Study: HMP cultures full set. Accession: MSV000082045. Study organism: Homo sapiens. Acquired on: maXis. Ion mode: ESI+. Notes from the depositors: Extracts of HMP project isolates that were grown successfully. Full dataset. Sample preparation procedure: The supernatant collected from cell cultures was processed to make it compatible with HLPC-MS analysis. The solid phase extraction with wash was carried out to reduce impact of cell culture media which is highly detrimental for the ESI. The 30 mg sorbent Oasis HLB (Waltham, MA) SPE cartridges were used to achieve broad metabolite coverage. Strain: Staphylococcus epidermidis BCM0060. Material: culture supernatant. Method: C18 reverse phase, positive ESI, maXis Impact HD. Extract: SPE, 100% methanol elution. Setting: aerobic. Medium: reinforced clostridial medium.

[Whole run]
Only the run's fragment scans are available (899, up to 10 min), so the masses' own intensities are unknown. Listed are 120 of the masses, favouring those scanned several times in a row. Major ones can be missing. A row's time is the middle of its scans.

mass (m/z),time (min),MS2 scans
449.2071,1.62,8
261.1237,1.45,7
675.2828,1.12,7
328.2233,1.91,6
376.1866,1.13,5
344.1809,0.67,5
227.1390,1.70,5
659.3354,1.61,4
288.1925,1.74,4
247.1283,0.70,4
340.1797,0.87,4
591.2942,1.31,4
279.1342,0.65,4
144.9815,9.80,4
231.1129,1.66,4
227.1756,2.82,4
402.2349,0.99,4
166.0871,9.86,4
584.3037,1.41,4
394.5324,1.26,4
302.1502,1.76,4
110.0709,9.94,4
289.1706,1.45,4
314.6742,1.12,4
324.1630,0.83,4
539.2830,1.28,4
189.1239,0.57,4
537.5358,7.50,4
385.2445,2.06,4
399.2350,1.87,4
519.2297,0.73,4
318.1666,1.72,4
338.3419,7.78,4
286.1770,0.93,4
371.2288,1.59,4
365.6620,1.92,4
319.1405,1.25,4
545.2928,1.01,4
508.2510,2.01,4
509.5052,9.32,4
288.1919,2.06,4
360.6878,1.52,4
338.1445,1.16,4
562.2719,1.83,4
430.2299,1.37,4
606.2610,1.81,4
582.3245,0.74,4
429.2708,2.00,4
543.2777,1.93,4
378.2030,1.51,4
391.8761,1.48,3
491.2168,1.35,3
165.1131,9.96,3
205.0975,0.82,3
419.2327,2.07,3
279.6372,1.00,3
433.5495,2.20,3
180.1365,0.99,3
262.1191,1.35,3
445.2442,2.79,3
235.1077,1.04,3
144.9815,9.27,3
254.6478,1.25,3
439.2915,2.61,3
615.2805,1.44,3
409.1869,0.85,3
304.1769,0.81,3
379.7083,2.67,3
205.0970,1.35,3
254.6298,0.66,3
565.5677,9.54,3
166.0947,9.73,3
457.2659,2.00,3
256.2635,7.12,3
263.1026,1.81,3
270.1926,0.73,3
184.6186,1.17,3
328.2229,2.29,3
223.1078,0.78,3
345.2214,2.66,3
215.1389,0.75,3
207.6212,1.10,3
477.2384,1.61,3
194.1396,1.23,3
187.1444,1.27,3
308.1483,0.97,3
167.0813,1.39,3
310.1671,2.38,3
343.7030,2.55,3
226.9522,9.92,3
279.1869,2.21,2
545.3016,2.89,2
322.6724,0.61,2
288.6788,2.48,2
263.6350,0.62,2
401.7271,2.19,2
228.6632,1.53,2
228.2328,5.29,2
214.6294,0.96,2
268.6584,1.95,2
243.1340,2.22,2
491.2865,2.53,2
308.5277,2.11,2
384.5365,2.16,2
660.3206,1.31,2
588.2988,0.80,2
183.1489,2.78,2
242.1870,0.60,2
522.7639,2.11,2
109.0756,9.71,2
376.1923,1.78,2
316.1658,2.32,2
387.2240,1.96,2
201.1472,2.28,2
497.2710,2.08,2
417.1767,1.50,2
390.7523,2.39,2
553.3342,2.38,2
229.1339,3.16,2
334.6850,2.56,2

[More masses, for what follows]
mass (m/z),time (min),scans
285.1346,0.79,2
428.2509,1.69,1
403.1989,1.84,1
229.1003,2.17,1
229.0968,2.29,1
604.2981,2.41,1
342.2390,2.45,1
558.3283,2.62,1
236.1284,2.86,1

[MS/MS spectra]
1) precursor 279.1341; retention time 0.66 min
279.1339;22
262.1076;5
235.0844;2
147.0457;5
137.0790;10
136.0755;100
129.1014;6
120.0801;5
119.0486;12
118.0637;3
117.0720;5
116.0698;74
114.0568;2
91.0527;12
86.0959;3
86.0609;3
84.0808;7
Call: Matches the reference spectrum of tyrosyl-proline. Formula C14H18N2O4, ion [M+H]+, structure NC(Cc1ccc(O)cc1)C(=O)N1CCCC1C(=O)O.
Assigned peaks: 84.0808 C5H10N+ (loss of C9H9NO4); 86.0959 C5H12N+ (loss of C9H7NO4); 116.0698 C5H10NO2+ from *N1CCCC1C(=O)O; 119.0486 C8H7O+ (loss of C6H12N2O3); 136.0755 C8H10NO+ tyrosine immonium; 262.1076 C14H16NO4+ (loss of NH3); 279.1339 precursor

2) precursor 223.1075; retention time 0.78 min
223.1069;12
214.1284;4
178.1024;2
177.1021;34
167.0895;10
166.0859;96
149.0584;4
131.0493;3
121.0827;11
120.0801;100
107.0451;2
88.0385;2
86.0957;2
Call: Level 2: Glycyl-L-phenylalanine | C11H14N2O3 | [M+H]+ | NCC(=O)NC(Cc1ccccc1)C(=O)O.
Assigned peaks: 131.0493 C9H7O+ (loss of C2H8N2O2); 149.0584 C9H9O2+ from *C(Cc1ccccc1)C(=O)O; 166.0859 C9H12NO2+ from *NC(Cc1ccccc1)C(=O)O; 177.1021 C10H13N2O+ (loss of CH2O2); 223.1069 precursor

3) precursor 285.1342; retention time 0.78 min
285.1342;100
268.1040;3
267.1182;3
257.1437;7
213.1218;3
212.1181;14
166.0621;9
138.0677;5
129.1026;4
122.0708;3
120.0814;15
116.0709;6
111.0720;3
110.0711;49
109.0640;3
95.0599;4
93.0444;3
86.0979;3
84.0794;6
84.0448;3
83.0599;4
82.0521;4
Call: [M+H]+ of C15H16N4O2; a weak lead is CYCLO(-HIS-PHE), O=C1NC(Cc2cnc[nH]2)C(=O)NC1Cc1ccccc1 or something close to it.
Assigned peaks: 83.0599 C4H7N2+; 84.0448 C4H6NO+; 84.0794 C5H10N+; 93.0444 C5H5N2+ (loss of C10H12N2O2); 95.0599 C5H7N2+ (loss of C10H10N2O2); 109.0640 C7H9O+ (loss of C8H8N4O); 110.0711 C5H8N3+ (loss of C10H9NO2); 116.0709 C5H10NO2+ (loss of C10H7N3); 122.0708 C6H8N3+ (loss of C9H9NO2); 138.0677 C8H10O2+•; 212.1181 C13H14N3+ (loss of C2H3NO2); 285.1342 precursor

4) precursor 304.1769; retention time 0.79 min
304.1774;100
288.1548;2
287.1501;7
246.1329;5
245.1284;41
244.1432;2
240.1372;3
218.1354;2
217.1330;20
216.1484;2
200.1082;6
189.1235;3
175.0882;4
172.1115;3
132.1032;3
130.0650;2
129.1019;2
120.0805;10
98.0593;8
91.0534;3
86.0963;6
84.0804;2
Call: [M+H]+ of C15H21N5O2; probably N=C(N)NCCCC1NC(=O)C(Cc2ccccc2)NC1=O or a near isomer. Class: Carboxylic acids and derivatives.
Assigned peaks: 84.0804 C5H10N+; 86.0963 C5H12N+; 91.0534 C7H7+; 98.0593 C5H8NO+; 130.0650 C9H8N+ (loss of C6H14N4O2); 172.1115 C12H14N+ (loss of C3H8N4O2); 216.1484 C13H18N3+ (loss of C2H4N2O2); 217.1330 C13H17N2O+ (loss of C2H5N3O); 244.1432 C14H18N3O+ (loss of CH4N2O); 245.1284 C14H17N2O2+ (loss of CH5N3); 287.1501 C15H19N4O2+ (loss of NH3); 304.1774 precursor

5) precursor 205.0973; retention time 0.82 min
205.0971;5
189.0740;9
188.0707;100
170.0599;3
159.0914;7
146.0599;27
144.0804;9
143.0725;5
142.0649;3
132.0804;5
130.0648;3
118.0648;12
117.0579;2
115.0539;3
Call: Level 2: Tryptophan | C11H12N2O2 | [M+H]+ | NC(Cc1c[nH]c2ccccc12)C(=O)O Could also be O=C(O)CNCc1c[nH]c2ccccc12.
Assigned peaks: 115.0539 C9H7+ (loss of C2H6N2O2); 118.0648 C8H8N+ (loss of C3H5NO2); 130.0648 C9H8N+ (loss of C2H5NO2); 132.0804 C9H10N+ (loss of C2H3NO2); 142.0649 C10H8N+ (loss of CH5NO2); 144.0804 C10H10N+ (loss of CH3NO2); 146.0599 C9H8NO+ (loss of C2H5NO); 159.0914 C10H11N2+ (loss of CH2O2); 170.0599 C11H8NO+ (loss of H2O + NH3); 188.0707 C11H10NO2+ (loss of NH3); 205.0971 precursor

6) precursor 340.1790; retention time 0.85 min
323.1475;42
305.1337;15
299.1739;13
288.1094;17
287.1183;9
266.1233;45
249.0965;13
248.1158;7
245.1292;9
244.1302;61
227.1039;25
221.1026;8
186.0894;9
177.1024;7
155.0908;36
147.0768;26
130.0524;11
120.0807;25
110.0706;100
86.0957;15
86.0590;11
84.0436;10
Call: [M+H]+ of C18H21N5O2; a weak lead is Alogliptin, Cn1c(=O)cc(N2CCCC(N)C2)n(Cc2ccccc2C#N)c1=O or something close to it. A better scan would help confirm this.
Structure candidates for C18H21N5O2 [M+H]+, most likely first: Alogliptin, Cn1c(=O)cc(N2CCCC(N)C2)n(Cc2ccccc2C#N)c1=O: 38%; none of these: 62%
Assigned peaks: 84.0436 C4H6NO+; 86.0590 C4H8NO+; 86.0957 C5H12N+; 110.0706 C5H8N3+; 130.0524 C8H6N2+•; 177.1024 C10H13N2O+ (loss of C8H9N3O); 221.1026 C10H13N4O2+ (loss of C8H9N); 227.1039 C13H13N3O+•; 244.1302 C13H16N4O+•; 245.1292 C14H17N2O2+ (loss of C4H5N3); 248.1158 C16H14N3+ (loss of C2H8N2O2); 299.1739 C16H21N5O+•; 323.1475 C18H19N4O2+ (loss of NH3)

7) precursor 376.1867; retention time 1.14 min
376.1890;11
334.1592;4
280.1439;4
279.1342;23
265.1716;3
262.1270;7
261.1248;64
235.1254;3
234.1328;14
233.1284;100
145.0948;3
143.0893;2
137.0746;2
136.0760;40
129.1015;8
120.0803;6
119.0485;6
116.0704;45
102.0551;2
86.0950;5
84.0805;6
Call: [M+H]+ of C19H25N3O5; probably Pro-Tyr-Pro, O=C(NC(Cc1ccc(O)cc1)C(=O)N1CCCC1C(=O)O)C1CCCN1 or a near isomer.
Assigned peaks: 84.0805 C5H10N+; 86.0950 C5H12N+; 116.0704 C5H10NO2+; 119.0485 C8H7O+; 136.0760 C8H10NO+; 233.1284 C13H17N2O2+ (loss of C6H9NO3); 261.1248 C17H15N3+•; 279.1342 C14H19N2O4+ (loss of C5H7NO); 376.1890 precursor

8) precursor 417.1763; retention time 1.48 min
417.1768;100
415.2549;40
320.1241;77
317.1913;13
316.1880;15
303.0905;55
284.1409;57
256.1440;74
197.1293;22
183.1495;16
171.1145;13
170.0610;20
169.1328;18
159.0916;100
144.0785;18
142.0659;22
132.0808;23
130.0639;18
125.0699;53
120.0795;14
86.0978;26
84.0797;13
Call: [M+H]+ of C20H24N4O6; probably O=C(O)CC(NC(=O)C(Cc1c[nH]c2ccccc12)NC(=O)C1CCCN1)C(=O)O or a near isomer.
Assigned peaks: 84.0797 C5H10N+; 125.0699 C6H9N2O+; 130.0639 C9H8N+; 132.0808 C9H10N+; 142.0659 C10H8N+; 159.0916 C10H11N2+; 169.1328 C9H17N2O+; 183.1495 C10H19N2O+; 197.1293 C10H17N2O2+; 256.1440 C15H18N3O+ (loss of C5H7NO5); 284.1409 C18H20O3+•; 303.0905 C19H13NO3+•; 316.1880 C17H24N4O2+•; 320.1241 C15H18N3O5+ (loss of C5H7NO); 417.1768 precursor

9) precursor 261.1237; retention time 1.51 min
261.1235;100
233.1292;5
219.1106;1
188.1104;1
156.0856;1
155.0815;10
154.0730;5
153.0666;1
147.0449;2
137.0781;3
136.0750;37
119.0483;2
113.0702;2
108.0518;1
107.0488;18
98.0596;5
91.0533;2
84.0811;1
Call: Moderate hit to cyclo(tyrosyl-prolyl), C1CCN2C(=O)C(Cc3ccc(O)cc3)N=C(O)C12; C14H16N2O3 as [M+H]+. The formula is firmer than the structure.
Assigned peaks: 91.0533 C7H7+ (loss of C7H10N2O3); 98.0596 C5H8NO+ (loss of C9H9NO2); 107.0488 C7H7O+ (loss of C7H10N2O2); 113.0702 C5H9N2O+ (loss of C9H8O2); 119.0483 C8H7O+ (loss of C6H10N2O2); 136.0750 C8H10NO+ (loss of C6H7NO2); 153.0666 C7H9N2O2+ (loss of C7H8O); 154.0730 C7H10N2O2+•; 155.0815 C7H11N2O2+ (loss of C7H6O); 233.1292 C13H17N2O2+ (loss of CO); 261.1235 precursor

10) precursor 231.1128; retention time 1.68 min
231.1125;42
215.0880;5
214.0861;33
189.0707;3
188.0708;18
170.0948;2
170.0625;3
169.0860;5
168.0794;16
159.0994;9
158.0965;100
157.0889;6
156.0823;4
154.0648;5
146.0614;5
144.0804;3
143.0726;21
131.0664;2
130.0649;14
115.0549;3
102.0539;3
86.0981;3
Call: [M+H]+ of Tetrahydroharman-3-carboxylic acid (C13H14N2O2); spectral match. CC1NC(C(=O)O)Cc2c1[nH]c1ccccc21.
Assigned peaks: 102.0539 C4H8NO2+ (loss of C9H7N); 115.0549 C9H7+ (loss of C4H8N2O2); 130.0649 C9H8N+ indolylmethyl (quinolinium); 143.0726 C10H9N+•; 144.0804 C10H10N+ (loss of C3H5NO2); 154.0648 C11H8N+ (loss of C2H7NO2); 158.0965 C11H12N+ (loss of C2H3NO2); 168.0794 C12H10N+ (loss of CH5NO2); 170.0948 C12H12N+ (loss of CH3NO2); 188.0708 C11H10NO2+ (loss of C2H5N); 214.0861 C13H12NO2+ (loss of NH3); 231.1125 precursor

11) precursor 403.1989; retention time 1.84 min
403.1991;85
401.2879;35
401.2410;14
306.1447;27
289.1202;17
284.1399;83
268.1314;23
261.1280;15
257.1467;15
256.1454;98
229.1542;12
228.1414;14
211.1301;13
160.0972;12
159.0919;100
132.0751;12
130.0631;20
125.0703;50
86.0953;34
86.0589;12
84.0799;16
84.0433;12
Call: [M+H]+ of C20H26N4O5; a weak lead is CC(O)C(NC(=O)C(Cc1c[nH]c2ccccc12)NC(=O)C1CCCN1)C(=O)O or something close to it. Class: Carboxylic acids and derivatives.
Assigned peaks: 84.0433 C4H6NO+; 84.0799 C5H10N+; 86.0589 C4H8NO+; 86.0953 C5H12N+; 125.0703 C6H9N2O+; 132.0751 C4H10N3O2+; 159.0919 C10H11N2+; 211.1301 C10H17N3O2+•; 229.1542 C11H21N2O3+ (loss of C9H6N2O2); 268.1314 C17H18NO2+ (loss of C3H9N3O3); 289.1202 C18H15N3O+•; 306.1447 C15H20N3O4+ (loss of C5H7NO); 403.1991 precursor

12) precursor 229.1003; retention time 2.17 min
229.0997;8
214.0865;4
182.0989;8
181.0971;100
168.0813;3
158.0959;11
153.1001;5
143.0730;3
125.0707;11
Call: [M+H]+ of C10H16N2O2S; a weak lead is cyclo(methionylpropyl), CSCCC1NC(=O)C2CCCN2C1=O or something close to it.
Assigned peaks: 125.0707 C6H9N2O+ (loss of C4H8OS); 181.0971 C9H13N2O2+ (loss of CH4S); 229.0997 precursor

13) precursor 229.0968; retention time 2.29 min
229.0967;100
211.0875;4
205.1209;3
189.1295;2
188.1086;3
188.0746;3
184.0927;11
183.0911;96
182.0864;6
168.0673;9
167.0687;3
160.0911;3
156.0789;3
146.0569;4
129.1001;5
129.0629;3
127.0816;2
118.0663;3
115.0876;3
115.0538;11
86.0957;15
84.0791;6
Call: Tentatively CC1=NC(C(=O)O)Cc2c1[nH]c1ccccc21 (C13H12N2O2, [M+H]+). A better scan would help confirm this.
Structure candidates for C13H12N2O2 [M+H]+, most likely first: CC1=NC(C(=O)O)Cc2c1[nH]c1ccccc21: 56%; none of these: 44%
Assigned peaks: 115.0538 C9H7+ (loss of C4H6N2O2); 183.0911 C12H11N2+ (loss of CH2O2); 211.0875 C13H11N2O+ (loss of H2O); 229.0967 precursor

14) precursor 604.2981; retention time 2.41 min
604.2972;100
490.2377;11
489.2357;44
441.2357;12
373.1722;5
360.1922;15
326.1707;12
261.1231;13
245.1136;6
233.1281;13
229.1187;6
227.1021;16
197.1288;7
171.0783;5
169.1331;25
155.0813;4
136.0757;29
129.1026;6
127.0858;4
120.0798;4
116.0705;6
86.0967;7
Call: [M+H]+ of C29H41N5O9; probably beta-casochemotide-1, CC(C)C(NC(=O)C1CCCN1C(=O)C(N)Cc1ccc(O)cc1)C(=O)NC(CCC(=O)O)C(=O)N1CCCC1C(=O)O or a near isomer.
Assigned peaks: 86.0967 C5H12N+; 116.0705 C5H10NO2+; 127.0858 C6H11N2O+; 136.0757 C8H10NO+; 155.0813 C7H11N2O2+; 169.1331 C9H17N2O+; 171.0783 C10H9N3+•; 197.1288 C10H17N2O2+; 227.1021 C10H15N2O4+; 229.1187 C10H17N2O4+; 233.1281 C13H17N2O2+; 245.1136 C10H17N2O5+; 261.1231 C14H17N2O3+; 326.1707 C15H24N3O5+; 604.2972 precursor

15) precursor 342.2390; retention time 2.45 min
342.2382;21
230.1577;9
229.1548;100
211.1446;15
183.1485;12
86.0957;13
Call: C17H31N3O4, seen as [M+H]+. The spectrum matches diprotin A, CCC(C)C(N)C(=O)N1CCCC1C(=O)NC(C(=O)O)C(C)CC (MSI level 2). Regioisomers cannot be ruled out by MS2.
Assigned peaks: 86.0957 C5H12N+; 183.1485 C10H19N2O+ (loss of C7H13NO3); 211.1446 C11H19N2O2+ (loss of C6H13NO2); 229.1548 C11H21N2O3+ (loss of C6H11NO); 342.2382 precursor

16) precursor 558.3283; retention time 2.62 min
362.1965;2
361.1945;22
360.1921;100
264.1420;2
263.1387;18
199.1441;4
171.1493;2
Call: [M+H]+ of C29H43N5O6; probably CC(C)C(N)C(=O)NC(C(=O)N1CCCC1C(=O)N1CCCC1C(=O)NC(Cc1ccccc1)C(=O)O)C(C)C or a near isomer.
Assigned peaks: 263.1387 C14H19N2O3+; 360.1921 C19H26N3O4+ (loss of C10H18N2O2)

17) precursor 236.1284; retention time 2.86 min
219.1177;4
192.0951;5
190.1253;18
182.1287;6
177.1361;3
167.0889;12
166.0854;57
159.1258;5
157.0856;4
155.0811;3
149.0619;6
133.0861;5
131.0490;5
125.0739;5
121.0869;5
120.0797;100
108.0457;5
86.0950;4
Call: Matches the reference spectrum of Phe-C4:0. Formula C13H17NO3, ion [M+H]+, structure CCCC(=O)NC(Cc1ccccc1)C(=O)O.
Assigned peaks: 131.0490 C9H7O+ (loss of C4H11NO2); 166.0854 C9H12NO2+ from *NC(Cc1ccccc1)C(=O)O

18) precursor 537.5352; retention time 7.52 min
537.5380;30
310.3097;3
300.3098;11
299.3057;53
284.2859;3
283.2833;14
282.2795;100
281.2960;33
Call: [M+H]+ of C34H68N2O2; a weak lead is N-[2-(hexadecanoylamino)ethyl]hexadecanamide, CCCCCCCCCCCCCCCC(=O)NCCNC(=O)CCCCCCCCCCCCCCC or something close to it.
Assigned peaks: 281.2960 C18H37N2+; 282.2795 C18H36NO+; 299.3057 C18H39N2O+; 537.5380 precursor

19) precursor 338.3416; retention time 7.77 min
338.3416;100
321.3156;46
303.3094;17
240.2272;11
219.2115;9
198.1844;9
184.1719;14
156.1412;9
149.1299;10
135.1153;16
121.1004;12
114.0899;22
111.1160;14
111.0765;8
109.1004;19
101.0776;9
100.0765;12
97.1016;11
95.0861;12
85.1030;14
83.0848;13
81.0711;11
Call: Likely the lipid FA 22:1 amide (C22H43NO, [M+H]+).

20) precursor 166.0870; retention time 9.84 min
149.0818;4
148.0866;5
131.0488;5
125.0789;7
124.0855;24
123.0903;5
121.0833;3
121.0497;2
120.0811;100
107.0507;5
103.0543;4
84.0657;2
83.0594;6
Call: [M+H]+ of C9H11NO2, probably Phenylalanine, NC(Cc1ccccc1)C(=O)O. A better scan would help confirm this.
Structure candidates for C9H11NO2 [M+H]+, most likely first: Phenylalanine, NC(Cc1ccccc1)C(=O)O: 73%; none of these: 27%
Assigned peaks: 131.0488 C9H7O+ (loss of H2O + NH3)

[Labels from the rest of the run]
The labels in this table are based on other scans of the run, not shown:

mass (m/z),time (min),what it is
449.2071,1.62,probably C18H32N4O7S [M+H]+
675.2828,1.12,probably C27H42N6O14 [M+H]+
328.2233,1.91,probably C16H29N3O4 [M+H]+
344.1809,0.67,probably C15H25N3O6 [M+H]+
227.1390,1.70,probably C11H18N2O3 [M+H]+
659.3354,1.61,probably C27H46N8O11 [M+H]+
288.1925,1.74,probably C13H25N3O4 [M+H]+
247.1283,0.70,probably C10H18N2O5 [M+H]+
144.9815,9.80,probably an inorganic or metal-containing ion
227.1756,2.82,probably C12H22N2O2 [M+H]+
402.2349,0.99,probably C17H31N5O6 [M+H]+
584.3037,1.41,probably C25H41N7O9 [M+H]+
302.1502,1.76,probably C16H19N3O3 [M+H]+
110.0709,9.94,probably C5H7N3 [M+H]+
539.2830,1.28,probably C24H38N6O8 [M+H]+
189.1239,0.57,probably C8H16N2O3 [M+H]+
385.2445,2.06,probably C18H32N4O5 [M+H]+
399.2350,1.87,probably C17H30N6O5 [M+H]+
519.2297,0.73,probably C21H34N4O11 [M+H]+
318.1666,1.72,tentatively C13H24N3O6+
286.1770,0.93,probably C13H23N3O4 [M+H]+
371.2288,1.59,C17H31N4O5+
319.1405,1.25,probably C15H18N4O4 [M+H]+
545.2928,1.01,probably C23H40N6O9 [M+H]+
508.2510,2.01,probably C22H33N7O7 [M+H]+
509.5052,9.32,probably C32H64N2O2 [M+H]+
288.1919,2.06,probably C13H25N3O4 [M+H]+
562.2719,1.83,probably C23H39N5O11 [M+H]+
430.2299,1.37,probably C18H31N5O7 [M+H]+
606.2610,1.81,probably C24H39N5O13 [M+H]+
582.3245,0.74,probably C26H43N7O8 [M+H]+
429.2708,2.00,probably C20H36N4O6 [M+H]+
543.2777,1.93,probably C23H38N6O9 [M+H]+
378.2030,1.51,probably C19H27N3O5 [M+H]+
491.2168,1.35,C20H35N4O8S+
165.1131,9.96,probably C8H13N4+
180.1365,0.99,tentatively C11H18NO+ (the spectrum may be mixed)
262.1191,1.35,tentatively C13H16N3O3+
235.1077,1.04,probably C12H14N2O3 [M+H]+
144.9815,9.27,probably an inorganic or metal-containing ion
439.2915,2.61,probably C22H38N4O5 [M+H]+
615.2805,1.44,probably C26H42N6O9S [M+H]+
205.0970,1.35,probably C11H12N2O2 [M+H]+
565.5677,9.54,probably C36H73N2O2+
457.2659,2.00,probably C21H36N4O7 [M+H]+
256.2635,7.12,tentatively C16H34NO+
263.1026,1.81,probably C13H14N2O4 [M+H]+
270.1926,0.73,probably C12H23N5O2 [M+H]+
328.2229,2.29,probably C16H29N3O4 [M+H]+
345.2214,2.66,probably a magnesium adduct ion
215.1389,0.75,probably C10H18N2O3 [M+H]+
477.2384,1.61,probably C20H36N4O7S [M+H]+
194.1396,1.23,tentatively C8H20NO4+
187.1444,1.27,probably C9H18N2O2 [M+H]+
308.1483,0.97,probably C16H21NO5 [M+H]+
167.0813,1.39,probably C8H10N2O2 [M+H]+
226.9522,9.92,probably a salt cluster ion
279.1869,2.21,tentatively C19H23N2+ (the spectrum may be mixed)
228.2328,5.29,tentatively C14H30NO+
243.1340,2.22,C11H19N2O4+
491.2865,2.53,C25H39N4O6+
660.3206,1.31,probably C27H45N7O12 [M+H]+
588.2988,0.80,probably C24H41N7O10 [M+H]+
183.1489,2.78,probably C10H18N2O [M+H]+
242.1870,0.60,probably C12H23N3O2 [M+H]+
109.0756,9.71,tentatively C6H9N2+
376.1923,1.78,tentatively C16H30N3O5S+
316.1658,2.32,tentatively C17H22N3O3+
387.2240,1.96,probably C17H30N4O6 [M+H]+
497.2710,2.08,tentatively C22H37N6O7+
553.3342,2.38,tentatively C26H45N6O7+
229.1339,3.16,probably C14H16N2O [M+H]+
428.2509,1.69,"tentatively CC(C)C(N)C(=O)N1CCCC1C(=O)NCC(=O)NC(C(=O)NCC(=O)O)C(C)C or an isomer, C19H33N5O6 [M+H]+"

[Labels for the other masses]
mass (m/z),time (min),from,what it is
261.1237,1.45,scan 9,"tentatively cyclo(tyrosyl-prolyl) or an isomer, C14H16N2O3 [M+H]+"
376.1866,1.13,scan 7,"likely Pro-Tyr-Pro or an isomer, C19H25N3O5 [M+H]+"
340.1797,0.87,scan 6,"tentatively Alogliptin or an isomer, C18H21N5O2 [M+H]+"
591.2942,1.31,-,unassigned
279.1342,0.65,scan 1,"putatively tyrosyl-proline, C14H18N2O4 [M+H]+"
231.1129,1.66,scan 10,"putatively Tetrahydroharman-3-carboxylic acid, C13H14N2O2 [M+H]+"
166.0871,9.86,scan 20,"likely Phenylalanine, C9H11NO2 [M+H]+"
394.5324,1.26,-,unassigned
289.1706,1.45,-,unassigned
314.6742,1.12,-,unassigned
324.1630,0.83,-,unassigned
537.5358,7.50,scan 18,"tentatively N-[2-(hexadecanoylamino)ethyl]hexadecanamide or an isomer, C34H68N2O2 [M+H]+, usually a lab contaminant"
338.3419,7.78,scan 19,"likely FA 22:1 amide, C22H43NO [M+H]+, usually a lab contaminant"
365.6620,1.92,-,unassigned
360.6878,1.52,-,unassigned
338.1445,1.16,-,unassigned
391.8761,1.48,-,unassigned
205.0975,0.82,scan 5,"putatively Tryptophan or an isomer, C11H12N2O2 [M+H]+"
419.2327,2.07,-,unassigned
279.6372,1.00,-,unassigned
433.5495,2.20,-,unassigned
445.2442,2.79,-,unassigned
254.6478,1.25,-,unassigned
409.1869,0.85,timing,probably [2M+H]+ of the molecule that gives 205.0975 (putatively Tryptophan or an isomer)
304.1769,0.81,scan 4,"likely N=C(N)NCCCC1NC(=O)C(Cc2ccccc2)NC1=O or an isomer, C15H21N5O2 [M+H]+"
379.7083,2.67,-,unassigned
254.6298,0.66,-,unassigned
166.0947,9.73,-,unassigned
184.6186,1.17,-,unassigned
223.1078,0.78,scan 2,"putatively Glycyl-L-phenylalanine, C11H14N2O3 [M+H]+"
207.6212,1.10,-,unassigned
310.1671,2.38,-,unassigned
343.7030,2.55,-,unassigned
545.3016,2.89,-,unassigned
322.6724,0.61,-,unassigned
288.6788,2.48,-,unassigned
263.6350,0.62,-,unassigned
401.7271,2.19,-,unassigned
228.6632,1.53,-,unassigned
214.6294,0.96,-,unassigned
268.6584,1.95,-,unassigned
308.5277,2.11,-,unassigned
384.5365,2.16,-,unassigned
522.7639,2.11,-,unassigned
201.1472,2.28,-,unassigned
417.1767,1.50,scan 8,"likely O=C(O)CC(NC(=O)C(Cc1c[nH]c2ccccc12)NC(=O)C1CCCN1)C(=O)O or an isomer, C20H24N4O6 [M+H]+"
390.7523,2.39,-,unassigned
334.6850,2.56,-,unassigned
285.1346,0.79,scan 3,"tentatively CYCLO(-HIS-PHE) or an isomer, C15H16N4O2 [M+H]+"
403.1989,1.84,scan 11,"tentatively CC(O)C(NC(=O)C(Cc1c[nH]c2ccccc12)NC(=O)C1CCCN1)C(=O)O or an isomer, C20H26N4O5 [M+H]+"
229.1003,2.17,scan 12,"tentatively cyclo(methionylpropyl) or an isomer, C10H16N2O2S [M+H]+"
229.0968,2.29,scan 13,"tentatively CC1=NC(C(=O)O)Cc2c1[nH]c1ccccc21, C13H12N2O2 [M+H]+"
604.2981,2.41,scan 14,"likely beta-casochemotide-1 or an isomer, C29H41N5O9 [M+H]+"
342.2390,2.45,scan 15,"putatively diprotin A or an isomer, C17H31N3O4 [M+H]+"
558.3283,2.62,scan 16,"likely CC(C)C(N)C(=O)NC(C(=O)N1CCCC1C(=O)N1CCCC1C(=O)NC(Cc1ccccc1)C(=O)O)C(C)C or an isomer, C29H43N5O6 [M+H]+"
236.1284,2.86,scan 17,"putatively Phe-C4:0, C13H17NO3 [M+H]+"

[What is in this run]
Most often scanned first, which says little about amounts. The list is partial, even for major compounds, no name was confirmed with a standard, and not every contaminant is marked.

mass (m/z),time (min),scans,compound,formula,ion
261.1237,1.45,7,tentatively cyclo(tyrosyl-prolyl) or an isomer,C14H16N2O3,[M+H]+
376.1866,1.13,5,likely Pro-Tyr-Pro or an isomer,C19H25N3O5,[M+H]+
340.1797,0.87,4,tentatively Alogliptin or an isomer,C18H21N5O2,[M+H]+
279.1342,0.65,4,putatively tyrosyl-proline,C14H18N2O4,[M+H]+
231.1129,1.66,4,putatively Tetrahydroharman-3-carboxylic acid,C13H14N2O2,[M+H]+
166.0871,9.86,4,likely Phenylalanine,C9H11NO2,[M+H]+
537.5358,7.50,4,"tentatively N-[2-(hexadecanoylamino)ethyl]hexadecanamide or an isomer, usually a lab contaminant",C34H68N2O2,[M+H]+
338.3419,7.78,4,"likely FA 22:1 amide, usually a lab contaminant",C22H43NO,[M+H]+
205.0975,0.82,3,putatively Tryptophan or an isomer,C11H12N2O2,[M+H]+
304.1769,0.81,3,likely N=C(N)NCCCC1NC(=O)C(Cc2ccccc2)NC1=O or an isomer,C15H21N5O2,[M+H]+
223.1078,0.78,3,putatively Glycyl-L-phenylalanine,C11H14N2O3,[M+H]+
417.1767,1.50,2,likely O=C(O)CC(NC(=O)C(Cc1c[nH]c2ccccc12)NC(=O)C1CCCN1)C(=O)O or an isomer,C20H24N4O6,[M+H]+
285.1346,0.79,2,tentatively CYCLO(-HIS-PHE) or an isomer,C15H16N4O2,[M+H]+
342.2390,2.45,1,putatively diprotin A or an isomer,C17H31N3O4,[M+H]+
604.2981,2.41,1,likely beta-casochemotide-1 or an isomer,C29H41N5O9,[M+H]+
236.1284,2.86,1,putatively Phe-C4:0,C13H17NO3,[M+H]+
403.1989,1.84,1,tentatively CC(O)C(NC(=O)C(Cc1c[nH]c2ccccc12)NC(=O)C1CCCN1)C(=O)O or an isomer,C20H26N4O5,[M+H]+
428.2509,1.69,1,tentatively CC(C)C(N)C(=O)N1CCCC1C(=O)NCC(=O)NC(C(=O)NCC(=O)O)C(C)C or an isomer,C19H33N5O6,[M+H]+
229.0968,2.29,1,tentatively CC1=NC(C(=O)O)Cc2c1[nH]c1ccccc21,C13H12N2O2,[M+H]+
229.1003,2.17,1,tentatively cyclo(methionylpropyl) or an isomer,C10H16N2O2S,[M+H]+
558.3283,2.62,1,likely CC(C)C(N)C(=O)NC(C(=O)N1CCCC1C(=O)N1CCCC1C(=O)NC(Cc1ccccc1)C(=O)O)C(C)C or an isomer,C29H43N5O6,[M+H]+